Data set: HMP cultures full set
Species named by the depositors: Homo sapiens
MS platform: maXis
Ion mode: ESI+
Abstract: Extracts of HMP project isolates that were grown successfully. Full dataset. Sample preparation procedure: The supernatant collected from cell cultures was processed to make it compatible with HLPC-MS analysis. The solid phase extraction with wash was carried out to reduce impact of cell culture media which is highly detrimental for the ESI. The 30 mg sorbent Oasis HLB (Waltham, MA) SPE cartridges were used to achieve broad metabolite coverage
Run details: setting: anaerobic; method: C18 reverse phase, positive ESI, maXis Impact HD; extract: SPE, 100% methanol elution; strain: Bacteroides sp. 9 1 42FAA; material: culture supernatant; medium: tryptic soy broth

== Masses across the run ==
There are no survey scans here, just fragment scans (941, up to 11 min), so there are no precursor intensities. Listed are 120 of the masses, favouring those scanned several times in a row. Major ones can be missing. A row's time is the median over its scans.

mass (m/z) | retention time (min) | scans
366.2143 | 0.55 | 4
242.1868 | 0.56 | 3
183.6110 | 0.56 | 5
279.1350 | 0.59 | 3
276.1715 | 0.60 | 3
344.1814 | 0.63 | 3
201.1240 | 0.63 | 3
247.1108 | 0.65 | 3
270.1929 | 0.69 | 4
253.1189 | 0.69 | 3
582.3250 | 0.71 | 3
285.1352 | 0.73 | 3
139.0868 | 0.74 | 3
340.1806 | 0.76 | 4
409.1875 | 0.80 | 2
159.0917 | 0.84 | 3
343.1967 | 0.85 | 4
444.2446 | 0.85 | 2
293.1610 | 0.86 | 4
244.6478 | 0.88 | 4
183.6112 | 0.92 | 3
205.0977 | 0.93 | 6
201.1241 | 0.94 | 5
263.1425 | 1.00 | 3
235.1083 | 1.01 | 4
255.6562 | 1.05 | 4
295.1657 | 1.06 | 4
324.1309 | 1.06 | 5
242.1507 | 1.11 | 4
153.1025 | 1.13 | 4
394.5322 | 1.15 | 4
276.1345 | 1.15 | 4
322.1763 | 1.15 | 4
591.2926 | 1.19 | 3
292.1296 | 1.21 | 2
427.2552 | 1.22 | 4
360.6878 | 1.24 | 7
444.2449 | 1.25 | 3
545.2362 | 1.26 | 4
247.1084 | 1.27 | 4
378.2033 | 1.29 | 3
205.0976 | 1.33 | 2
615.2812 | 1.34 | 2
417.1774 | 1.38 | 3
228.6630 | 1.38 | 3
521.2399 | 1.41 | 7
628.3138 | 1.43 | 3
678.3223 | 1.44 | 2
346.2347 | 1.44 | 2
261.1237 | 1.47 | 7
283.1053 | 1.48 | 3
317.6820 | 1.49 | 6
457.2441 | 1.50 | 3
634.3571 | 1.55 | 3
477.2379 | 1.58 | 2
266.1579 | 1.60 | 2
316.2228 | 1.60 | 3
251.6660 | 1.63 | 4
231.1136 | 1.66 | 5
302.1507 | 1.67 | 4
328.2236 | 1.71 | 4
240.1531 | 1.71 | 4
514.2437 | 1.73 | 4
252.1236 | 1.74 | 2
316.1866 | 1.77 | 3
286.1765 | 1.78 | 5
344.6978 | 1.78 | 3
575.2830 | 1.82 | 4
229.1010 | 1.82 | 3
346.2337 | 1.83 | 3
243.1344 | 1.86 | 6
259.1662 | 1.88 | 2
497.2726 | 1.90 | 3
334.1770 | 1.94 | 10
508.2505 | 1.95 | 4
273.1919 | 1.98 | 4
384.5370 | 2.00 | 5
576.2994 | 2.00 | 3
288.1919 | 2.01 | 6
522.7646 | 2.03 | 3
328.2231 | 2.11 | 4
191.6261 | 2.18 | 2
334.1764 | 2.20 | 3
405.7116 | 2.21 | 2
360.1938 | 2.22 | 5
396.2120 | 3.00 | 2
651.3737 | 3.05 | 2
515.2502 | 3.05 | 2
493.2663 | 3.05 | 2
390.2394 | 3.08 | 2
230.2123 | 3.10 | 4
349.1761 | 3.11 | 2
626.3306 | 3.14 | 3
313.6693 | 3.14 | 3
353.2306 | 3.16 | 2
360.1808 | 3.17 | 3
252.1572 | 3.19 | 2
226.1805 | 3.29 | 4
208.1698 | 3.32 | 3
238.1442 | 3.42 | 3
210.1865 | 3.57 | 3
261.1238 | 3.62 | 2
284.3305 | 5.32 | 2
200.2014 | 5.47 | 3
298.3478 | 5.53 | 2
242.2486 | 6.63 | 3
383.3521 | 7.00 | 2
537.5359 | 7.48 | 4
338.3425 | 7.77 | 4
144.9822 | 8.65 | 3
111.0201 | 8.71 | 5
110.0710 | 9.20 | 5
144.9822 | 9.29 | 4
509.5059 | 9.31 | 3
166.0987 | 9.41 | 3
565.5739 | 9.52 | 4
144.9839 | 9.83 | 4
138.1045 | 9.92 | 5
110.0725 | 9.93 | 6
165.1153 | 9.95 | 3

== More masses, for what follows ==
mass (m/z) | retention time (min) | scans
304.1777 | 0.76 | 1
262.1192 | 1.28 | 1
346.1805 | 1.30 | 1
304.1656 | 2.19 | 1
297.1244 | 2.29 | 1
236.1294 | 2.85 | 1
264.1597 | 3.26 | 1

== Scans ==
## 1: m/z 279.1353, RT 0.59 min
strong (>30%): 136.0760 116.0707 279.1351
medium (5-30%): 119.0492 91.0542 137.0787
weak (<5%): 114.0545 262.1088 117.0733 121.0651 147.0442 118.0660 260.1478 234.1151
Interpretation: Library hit: tyrosyl-proline; C14H18N2O4; [M+H]+; NC(Cc1ccc(O)cc1)C(=O)N1CCCC1C(=O)O.

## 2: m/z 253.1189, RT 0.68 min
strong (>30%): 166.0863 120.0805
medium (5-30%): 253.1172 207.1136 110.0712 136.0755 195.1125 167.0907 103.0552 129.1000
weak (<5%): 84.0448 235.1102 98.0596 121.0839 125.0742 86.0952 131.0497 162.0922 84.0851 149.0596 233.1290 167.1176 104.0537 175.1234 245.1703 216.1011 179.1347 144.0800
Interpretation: Formula C12H16N2O4, ion [M+H]+. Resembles Ser-phe (NC(CO)C(=O)NC(Cc1ccccc1)C(=O)O) but not peak for peak; possibly an isomer.

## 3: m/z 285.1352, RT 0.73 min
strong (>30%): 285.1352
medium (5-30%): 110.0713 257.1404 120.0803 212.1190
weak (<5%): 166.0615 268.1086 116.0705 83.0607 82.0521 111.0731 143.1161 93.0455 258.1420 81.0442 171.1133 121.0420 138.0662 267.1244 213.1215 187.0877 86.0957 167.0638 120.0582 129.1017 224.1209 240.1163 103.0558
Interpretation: Likely CYCLO(-HIS-PHE), O=C1NC(Cc2cnc[nH]2)C(=O)NC1Cc1ccccc1 or a close isomer (C15H16N4O2, [M+H]+). (p = 0.70) Class: Carboxylic acids and derivatives.

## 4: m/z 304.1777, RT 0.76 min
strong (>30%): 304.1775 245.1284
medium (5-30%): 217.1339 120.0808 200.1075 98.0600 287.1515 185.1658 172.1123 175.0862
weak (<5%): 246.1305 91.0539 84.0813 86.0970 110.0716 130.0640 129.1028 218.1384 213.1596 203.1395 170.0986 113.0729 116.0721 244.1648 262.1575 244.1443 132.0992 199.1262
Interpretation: Likely N=C(N)NCCCC1NC(=O)C(Cc2ccccc2)NC1=O or a close isomer (C15H21N5O2, [M+H]+). (p = 0.77)

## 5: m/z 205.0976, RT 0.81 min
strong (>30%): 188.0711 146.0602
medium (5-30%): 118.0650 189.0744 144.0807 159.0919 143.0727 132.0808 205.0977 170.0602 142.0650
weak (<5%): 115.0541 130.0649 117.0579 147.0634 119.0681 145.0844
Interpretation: Level 2: Tryptophan | C11H12N2O2 | [M+H]+ | NC(Cc1c[nH]c2ccccc12)C(=O)O The spectrum does not separate it from O=C(O)CNCc1c[nH]c2ccccc12.

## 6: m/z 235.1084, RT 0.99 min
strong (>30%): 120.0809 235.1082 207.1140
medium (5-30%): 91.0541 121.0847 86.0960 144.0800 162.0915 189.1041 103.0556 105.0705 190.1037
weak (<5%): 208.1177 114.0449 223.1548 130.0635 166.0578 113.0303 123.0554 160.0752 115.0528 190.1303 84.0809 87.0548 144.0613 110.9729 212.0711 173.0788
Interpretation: Likely CYCLO(-PHE-SER), O=C1NC(Cc2ccccc2)C(=O)NC1CO or a close isomer (C12H14N2O3, [M+H]+). (p = 0.72)

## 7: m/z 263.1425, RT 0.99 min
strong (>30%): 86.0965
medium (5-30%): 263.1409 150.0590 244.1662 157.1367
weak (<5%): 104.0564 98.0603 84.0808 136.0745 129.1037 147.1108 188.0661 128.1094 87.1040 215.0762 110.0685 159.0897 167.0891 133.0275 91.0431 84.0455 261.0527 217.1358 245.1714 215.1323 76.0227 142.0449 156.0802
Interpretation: [M+H]+ of C11H22N2O3S. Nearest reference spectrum H-Ile-Met-OH, CCC(C)C(N)C(=O)NC(CCSC)C(=O)O; the fit is partial, so an isomer is as likely.

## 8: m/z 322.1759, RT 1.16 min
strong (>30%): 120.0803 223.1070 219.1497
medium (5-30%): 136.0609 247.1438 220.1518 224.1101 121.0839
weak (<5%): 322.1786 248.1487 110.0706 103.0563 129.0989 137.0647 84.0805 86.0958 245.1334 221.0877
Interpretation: Likely Val-Phe-Gly, CC(C)C(N)C(=O)NC(Cc1ccccc1)C(=O)NCC(=O)O or a close isomer (C16H23N3O4, [M+H]+). (p = 0.79)

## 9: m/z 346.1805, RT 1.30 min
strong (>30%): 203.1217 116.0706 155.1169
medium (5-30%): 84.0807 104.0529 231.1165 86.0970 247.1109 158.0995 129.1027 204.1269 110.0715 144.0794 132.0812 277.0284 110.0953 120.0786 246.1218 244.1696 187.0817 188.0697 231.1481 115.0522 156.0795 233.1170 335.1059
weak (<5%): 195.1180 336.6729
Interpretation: [M+H]+ of C15H27N3O4S; a weak lead is Val-Met-Pro, CSCCC(NC(=O)C(N)C(C)C)C(=O)N1CCCC1C(=O)O or something close to it. (p = 0.60) Class: Carboxylic acids and derivatives.

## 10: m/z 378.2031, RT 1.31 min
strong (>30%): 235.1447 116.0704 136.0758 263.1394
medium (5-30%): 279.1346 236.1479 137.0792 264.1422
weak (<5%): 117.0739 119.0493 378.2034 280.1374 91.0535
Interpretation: Likely Tyr-Val-Pro, CC(C)C(NC(=O)C(N)Cc1ccc(O)cc1)C(=O)N1CCCC1C(=O)O or a close isomer (C19H27N3O5, [M+H]+). (p = 0.70)

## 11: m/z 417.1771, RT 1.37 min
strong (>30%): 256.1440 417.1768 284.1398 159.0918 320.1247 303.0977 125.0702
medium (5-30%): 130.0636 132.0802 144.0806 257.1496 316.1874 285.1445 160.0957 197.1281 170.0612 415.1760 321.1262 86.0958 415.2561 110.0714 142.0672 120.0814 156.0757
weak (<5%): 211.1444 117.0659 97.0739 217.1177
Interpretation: Likely O=C(O)CC(NC(=O)C(Cc1c[nH]c2ccccc12)NC(=O)C1CCCN1)C(=O)O or a close isomer (C20H24N4O6, [M+H]+). (p = 0.77)

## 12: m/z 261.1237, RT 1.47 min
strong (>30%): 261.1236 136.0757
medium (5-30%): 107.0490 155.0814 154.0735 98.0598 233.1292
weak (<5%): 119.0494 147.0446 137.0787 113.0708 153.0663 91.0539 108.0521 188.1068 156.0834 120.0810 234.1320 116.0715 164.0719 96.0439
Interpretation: [M+H]+ of C14H16N2O3. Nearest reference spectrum cyclo(tyrosyl-prolyl), O=C1C(Cc2ccc(O)cc2)N=C(O)C2CCCN12; the fit is partial, so an isomer is as likely.

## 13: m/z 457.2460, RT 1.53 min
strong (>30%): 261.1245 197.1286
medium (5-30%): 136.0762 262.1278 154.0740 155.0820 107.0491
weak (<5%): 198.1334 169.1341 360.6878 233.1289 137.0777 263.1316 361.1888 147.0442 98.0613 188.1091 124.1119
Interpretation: [M+H]+ of C24H32N4O5; a weak lead is Mabetailiamide, CC(C)C1NC(=O)C2CCCN2C(=O)C(Cc2ccc(O)cc2)NC(=O)C2CCCN2C1=O or something close to it. (p = 0.60)

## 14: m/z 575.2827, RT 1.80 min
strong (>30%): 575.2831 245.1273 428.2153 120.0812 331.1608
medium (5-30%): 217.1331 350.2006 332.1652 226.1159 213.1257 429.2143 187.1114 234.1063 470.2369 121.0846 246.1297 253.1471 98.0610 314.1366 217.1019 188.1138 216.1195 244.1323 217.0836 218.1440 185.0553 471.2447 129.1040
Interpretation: Likely NC(=O)CCC(NC(=O)C1CCCN1C(=O)C1CCCN1C(=O)C(N)Cc1ccccc1)C(=O)NC(CO)C(=O)O or a close isomer (C27H38N6O8, [M+H]+). (p = 0.73)

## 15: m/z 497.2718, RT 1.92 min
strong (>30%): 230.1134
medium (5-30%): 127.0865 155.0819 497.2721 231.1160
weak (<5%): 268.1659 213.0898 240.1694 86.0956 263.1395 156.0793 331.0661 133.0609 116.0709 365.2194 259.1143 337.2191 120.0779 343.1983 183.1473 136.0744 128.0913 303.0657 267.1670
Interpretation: [M+H]+ of C22H36N6O7; a weak lead is CCC(C)C(NC(=O)C1CCCN1C(=O)CN)C(=O)N1CCCC1C(=O)NC(CC(N)=O)C(=O)O or something close to it. (p = 0.52)

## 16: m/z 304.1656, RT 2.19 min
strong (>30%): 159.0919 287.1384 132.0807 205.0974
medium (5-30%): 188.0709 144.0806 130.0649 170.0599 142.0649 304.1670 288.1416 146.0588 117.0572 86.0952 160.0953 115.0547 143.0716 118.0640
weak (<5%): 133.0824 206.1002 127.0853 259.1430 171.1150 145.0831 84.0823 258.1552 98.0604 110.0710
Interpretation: [M+H]+ of C16H21N3O3; a weak lead is tryptophylvaline, CC(C)C(NC(=O)C(N)Cc1c[nH]c2ccccc12)C(=O)O or something close to it. (p = 0.57) Class: Carboxylic acids and derivatives.

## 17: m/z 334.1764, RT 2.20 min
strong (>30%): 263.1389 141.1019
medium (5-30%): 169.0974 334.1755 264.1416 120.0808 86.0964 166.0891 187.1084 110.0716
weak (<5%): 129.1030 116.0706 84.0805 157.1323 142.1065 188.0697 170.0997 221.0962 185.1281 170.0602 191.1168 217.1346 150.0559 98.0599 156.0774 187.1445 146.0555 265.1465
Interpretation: Likely Ala-Pro-Phe, CC(N)C(=O)N1CCCC1C(=O)NC(Cc1ccccc1)C(=O)O or a close isomer (C17H23N3O4, [M+H]+). (p = 0.75)

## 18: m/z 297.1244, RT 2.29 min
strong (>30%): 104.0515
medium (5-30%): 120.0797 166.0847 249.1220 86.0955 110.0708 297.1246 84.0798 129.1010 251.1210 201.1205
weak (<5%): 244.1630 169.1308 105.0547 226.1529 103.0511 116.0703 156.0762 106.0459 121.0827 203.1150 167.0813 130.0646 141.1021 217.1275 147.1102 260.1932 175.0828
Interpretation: [M+H]+ of C14H20N2O3S; a weak lead is H-Met-Phe-OH, CSCCC(N)C(=O)NC(Cc1ccccc1)C(=O)O or something close to it. (p = 0.68)

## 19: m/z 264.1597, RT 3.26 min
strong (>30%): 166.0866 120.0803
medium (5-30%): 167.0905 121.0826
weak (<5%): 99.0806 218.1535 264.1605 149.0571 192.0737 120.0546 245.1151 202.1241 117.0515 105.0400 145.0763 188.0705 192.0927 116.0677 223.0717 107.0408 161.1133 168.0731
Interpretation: Phe-C6:0, C15H21NO3, [M+H]+, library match (level 2). SMILES CCCCCC(=O)NC(Cc1ccccc1)C(=O)O

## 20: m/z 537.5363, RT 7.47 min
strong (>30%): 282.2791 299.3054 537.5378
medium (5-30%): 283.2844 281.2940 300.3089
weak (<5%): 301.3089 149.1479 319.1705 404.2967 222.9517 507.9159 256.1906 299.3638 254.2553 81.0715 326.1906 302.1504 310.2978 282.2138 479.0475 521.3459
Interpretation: [M+H]+ of C34H68N2O2; a weak lead is N-[2-(hexadecanoylamino)ethyl]hexadecanamide, CCCCCCCCCCCCCCCC(=O)NCCNC(=O)CCCCCCCCCCCCCCC or something close to it. (p = 0.67)

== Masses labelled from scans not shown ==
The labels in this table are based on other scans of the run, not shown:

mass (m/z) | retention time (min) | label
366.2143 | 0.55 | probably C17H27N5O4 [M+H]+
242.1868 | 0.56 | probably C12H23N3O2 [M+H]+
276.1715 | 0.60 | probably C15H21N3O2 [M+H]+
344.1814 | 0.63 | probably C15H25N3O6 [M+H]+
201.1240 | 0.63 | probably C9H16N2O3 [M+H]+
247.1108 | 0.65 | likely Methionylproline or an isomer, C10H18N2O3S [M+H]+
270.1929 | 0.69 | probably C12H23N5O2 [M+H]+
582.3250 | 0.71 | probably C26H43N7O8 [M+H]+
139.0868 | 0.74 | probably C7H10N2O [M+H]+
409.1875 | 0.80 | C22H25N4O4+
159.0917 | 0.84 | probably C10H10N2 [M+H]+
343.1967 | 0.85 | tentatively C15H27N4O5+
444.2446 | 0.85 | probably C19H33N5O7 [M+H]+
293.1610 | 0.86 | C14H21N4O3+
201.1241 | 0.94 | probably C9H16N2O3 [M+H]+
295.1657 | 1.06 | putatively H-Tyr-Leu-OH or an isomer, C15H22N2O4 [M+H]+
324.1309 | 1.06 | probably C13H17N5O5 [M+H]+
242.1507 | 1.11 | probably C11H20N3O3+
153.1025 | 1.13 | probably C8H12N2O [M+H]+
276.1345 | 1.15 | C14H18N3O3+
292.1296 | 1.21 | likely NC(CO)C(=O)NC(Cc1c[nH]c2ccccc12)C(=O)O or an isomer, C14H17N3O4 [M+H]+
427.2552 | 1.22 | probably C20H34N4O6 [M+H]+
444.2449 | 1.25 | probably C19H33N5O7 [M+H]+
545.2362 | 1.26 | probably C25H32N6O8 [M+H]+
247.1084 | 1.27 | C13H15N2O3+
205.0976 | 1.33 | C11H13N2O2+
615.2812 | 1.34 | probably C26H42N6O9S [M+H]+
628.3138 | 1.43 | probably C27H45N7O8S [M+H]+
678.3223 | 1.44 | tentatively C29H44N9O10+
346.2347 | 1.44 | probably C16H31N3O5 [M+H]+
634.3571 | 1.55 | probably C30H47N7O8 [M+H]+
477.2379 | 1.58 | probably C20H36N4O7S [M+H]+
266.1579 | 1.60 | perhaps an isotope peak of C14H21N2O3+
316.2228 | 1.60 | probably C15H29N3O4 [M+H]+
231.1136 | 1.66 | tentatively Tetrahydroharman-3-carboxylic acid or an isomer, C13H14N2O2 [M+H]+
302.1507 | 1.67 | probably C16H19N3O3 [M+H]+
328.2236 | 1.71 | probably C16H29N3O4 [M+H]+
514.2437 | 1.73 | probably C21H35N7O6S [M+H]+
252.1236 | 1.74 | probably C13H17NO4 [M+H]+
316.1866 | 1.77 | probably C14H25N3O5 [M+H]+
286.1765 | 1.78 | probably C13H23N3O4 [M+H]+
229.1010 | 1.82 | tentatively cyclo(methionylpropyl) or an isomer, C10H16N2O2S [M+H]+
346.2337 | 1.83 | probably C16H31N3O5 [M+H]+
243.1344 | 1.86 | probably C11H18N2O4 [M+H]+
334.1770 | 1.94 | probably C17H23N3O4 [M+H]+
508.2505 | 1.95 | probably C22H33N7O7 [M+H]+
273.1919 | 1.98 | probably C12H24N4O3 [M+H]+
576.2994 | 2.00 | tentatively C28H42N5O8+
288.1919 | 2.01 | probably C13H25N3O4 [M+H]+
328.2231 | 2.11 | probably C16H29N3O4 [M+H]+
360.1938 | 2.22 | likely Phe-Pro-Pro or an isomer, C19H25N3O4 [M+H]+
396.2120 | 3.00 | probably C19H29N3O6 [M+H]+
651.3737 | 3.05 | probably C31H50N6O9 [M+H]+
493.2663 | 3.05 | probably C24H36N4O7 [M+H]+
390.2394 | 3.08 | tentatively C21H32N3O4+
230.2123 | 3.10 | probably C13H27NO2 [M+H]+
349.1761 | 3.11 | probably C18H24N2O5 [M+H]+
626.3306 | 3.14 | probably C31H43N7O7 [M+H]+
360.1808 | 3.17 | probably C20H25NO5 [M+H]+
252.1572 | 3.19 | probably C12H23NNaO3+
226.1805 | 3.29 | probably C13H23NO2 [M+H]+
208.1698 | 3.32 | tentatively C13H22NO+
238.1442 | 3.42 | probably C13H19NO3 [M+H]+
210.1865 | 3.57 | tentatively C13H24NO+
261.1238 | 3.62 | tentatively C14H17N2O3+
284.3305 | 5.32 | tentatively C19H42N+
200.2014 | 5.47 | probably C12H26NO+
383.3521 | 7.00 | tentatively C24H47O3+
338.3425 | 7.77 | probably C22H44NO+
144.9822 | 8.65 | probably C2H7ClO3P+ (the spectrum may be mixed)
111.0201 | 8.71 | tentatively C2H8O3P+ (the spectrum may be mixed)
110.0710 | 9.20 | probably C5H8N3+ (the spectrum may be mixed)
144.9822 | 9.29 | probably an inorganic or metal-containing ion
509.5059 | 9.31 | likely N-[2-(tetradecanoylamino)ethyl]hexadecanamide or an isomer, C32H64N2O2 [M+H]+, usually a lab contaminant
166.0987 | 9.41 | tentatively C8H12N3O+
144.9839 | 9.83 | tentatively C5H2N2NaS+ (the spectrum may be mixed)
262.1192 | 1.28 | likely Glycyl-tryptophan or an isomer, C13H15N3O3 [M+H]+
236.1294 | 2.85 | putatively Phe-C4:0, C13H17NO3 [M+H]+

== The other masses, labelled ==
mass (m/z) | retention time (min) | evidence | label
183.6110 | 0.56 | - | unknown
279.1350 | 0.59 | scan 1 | putatively tyrosyl-proline, C14H18N2O4 [M+H]+
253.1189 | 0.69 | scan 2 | tentatively Ser-phe or an isomer, C12H16N2O4 [M+H]+
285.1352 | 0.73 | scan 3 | likely CYCLO(-HIS-PHE) or an isomer, C15H16N4O2 [M+H]+
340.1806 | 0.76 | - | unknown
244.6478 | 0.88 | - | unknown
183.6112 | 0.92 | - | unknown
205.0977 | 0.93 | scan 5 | putatively Tryptophan or an isomer, C11H12N2O2 [M+H]+
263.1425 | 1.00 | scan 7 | tentatively H-Ile-Met-OH or an isomer, C11H22N2O3S [M+H]+
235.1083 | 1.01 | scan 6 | likely CYCLO(-PHE-SER) or an isomer, C12H14N2O3 [M+H]+
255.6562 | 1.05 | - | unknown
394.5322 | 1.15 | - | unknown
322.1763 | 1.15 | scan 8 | likely Val-Phe-Gly or an isomer, C16H23N3O4 [M+H]+
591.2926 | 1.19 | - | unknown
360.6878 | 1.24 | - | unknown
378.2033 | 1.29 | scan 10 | likely Tyr-Val-Pro or an isomer, C19H27N3O5 [M+H]+
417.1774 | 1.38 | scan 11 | likely O=C(O)CC(NC(=O)C(Cc1c[nH]c2ccccc12)NC(=O)C1CCCN1)C(=O)O or an isomer, C20H24N4O6 [M+H]+
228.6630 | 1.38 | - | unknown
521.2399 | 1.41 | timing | probably [2M+H]+ of the molecule that gives 261.1237 (tentatively cyclo(tyrosyl-prolyl) or an isomer)
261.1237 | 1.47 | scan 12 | tentatively cyclo(tyrosyl-prolyl) or an isomer, C14H16N2O3 [M+H]+
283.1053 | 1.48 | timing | probably [M+Na]+ of the molecule that gives 261.1237 (tentatively cyclo(tyrosyl-prolyl) or an isomer)
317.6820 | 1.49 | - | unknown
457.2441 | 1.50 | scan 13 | tentatively Mabetailiamide or an isomer, C24H32N4O5 [M+H]+
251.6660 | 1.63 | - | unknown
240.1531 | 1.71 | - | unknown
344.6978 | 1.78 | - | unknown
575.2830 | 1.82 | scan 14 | likely NC(=O)CCC(NC(=O)C1CCCN1C(=O)C1CCCN1C(=O)C(N)Cc1ccccc1)C(=O)NC(CO)C(=O)O or an isomer, C27H38N6O8 [M+H]+
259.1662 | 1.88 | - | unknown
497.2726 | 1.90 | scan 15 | tentatively CCC(C)C(NC(=O)C1CCCN1C(=O)CN)C(=O)N1CCCC1C(=O)NC(CC(N)=O)C(=O)O or an isomer, C22H36N6O7 [M+H]+
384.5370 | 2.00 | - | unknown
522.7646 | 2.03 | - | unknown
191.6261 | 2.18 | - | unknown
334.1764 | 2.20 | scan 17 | likely Ala-Pro-Phe or an isomer, C17H23N3O4 [M+H]+
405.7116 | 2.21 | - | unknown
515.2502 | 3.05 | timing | probably [M+Na]+ of the molecule that gives 493.2663 (C24H36N4O7)
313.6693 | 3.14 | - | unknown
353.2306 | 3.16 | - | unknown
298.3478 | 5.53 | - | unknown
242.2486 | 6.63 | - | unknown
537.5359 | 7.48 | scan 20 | tentatively N-[2-(hexadecanoylamino)ethyl]hexadecanamide or an isomer, C34H68N2O2 [M+H]+, usually a lab contaminant
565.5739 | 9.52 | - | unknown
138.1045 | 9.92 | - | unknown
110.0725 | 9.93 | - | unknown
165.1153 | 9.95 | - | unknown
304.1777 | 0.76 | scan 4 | likely N=C(N)NCCCC1NC(=O)C(Cc2ccccc2)NC1=O or an isomer, C15H21N5O2 [M+H]+
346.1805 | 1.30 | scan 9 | tentatively Val-Met-Pro or an isomer, C15H27N3O4S [M+H]+
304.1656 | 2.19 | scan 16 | tentatively tryptophylvaline or an isomer, C16H21N3O3 [M+H]+
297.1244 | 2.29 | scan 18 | tentatively H-Met-Phe-OH or an isomer, C14H20N2O3S [M+H]+
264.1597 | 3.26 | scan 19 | putatively Phe-C6:0, C15H21NO3 [M+H]+

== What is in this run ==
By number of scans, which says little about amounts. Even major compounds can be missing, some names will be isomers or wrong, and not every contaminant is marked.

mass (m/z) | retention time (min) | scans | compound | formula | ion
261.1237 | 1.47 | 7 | tentatively cyclo(tyrosyl-prolyl) or an isomer | C14H16N2O3 | [M+H]+
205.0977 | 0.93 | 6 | putatively Tryptophan or an isomer | C11H12N2O2 | [M+H]+
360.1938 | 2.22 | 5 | likely Phe-Pro-Pro or an isomer | C19H25N3O4 | [M+H]+
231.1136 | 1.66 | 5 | tentatively Tetrahydroharman-3-carboxylic acid or an isomer | C13H14N2O2 | [M+H]+
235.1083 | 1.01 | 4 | likely CYCLO(-PHE-SER) or an isomer | C12H14N2O3 | [M+H]+
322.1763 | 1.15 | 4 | likely Val-Phe-Gly or an isomer | C16H23N3O4 | [M+H]+
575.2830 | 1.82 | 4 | likely NC(=O)CCC(NC(=O)C1CCCN1C(=O)C1CCCN1C(=O)C(N)Cc1ccccc1)C(=O)NC(CO)C(=O)O or an isomer | C27H38N6O8 | [M+H]+
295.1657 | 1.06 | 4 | putatively H-Tyr-Leu-OH or an isomer | C15H22N2O4 | [M+H]+
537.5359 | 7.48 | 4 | tentatively N-[2-(hexadecanoylamino)ethyl]hexadecanamide or an isomer, usually a lab contaminant | C34H68N2O2 | [M+H]+
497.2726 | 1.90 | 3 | tentatively CCC(C)C(NC(=O)C1CCCN1C(=O)CN)C(=O)N1CCCC1C(=O)NC(CC(N)=O)C(=O)O or an isomer | C22H36N6O7 | [M+H]+
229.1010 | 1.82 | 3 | tentatively cyclo(methionylpropyl) or an isomer | C10H16N2O2S | [M+H]+
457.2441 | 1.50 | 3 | tentatively Mabetailiamide or an isomer | C24H32N4O5 | [M+H]+
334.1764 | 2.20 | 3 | likely Ala-Pro-Phe or an isomer | C17H23N3O4 | [M+H]+
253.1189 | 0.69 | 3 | tentatively Ser-phe or an isomer | C12H16N2O4 | [M+H]+
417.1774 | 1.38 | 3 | likely O=C(O)CC(NC(=O)C(Cc1c[nH]c2ccccc12)NC(=O)C1CCCN1)C(=O)O or an isomer | C20H24N4O6 | [M+H]+
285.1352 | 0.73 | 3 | likely CYCLO(-HIS-PHE) or an isomer | C15H16N4O2 | [M+H]+
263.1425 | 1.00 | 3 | tentatively H-Ile-Met-OH or an isomer | C11H22N2O3S | [M+H]+
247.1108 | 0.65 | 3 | likely Methionylproline or an isomer | C10H18N2O3S | [M+H]+
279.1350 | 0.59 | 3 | putatively tyrosyl-proline | C14H18N2O4 | [M+H]+
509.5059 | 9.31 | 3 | likely N-[2-(tetradecanoylamino)ethyl]hexadecanamide or an isomer, usually a lab contaminant | C32H64N2O2 | [M+H]+
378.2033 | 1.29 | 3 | likely Tyr-Val-Pro or an isomer | C19H27N3O5 | [M+H]+
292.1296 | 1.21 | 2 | likely NC(CO)C(=O)NC(Cc1c[nH]c2ccccc12)C(=O)O or an isomer | C14H17N3O4 | [M+H]+
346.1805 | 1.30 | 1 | tentatively Val-Met-Pro or an isomer | C15H27N3O4S | [M+H]+
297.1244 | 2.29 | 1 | tentatively H-Met-Phe-OH or an isomer | C14H20N2O3S | [M+H]+
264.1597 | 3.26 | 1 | putatively Phe-C6:0 | C15H21NO3 | [M+H]+
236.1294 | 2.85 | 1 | putatively Phe-C4:0 | C13H17NO3 | [M+H]+
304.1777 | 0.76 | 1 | likely N=C(N)NCCCC1NC(=O)C(Cc2ccccc2)NC1=O or an isomer | C15H21N5O2 | [M+H]+
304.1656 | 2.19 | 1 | tentatively tryptophylvaline or an isomer | C16H21N3O3 | [M+H]+
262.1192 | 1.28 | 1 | likely Glycyl-tryptophan or an isomer | C13H15N3O3 | [M+H]+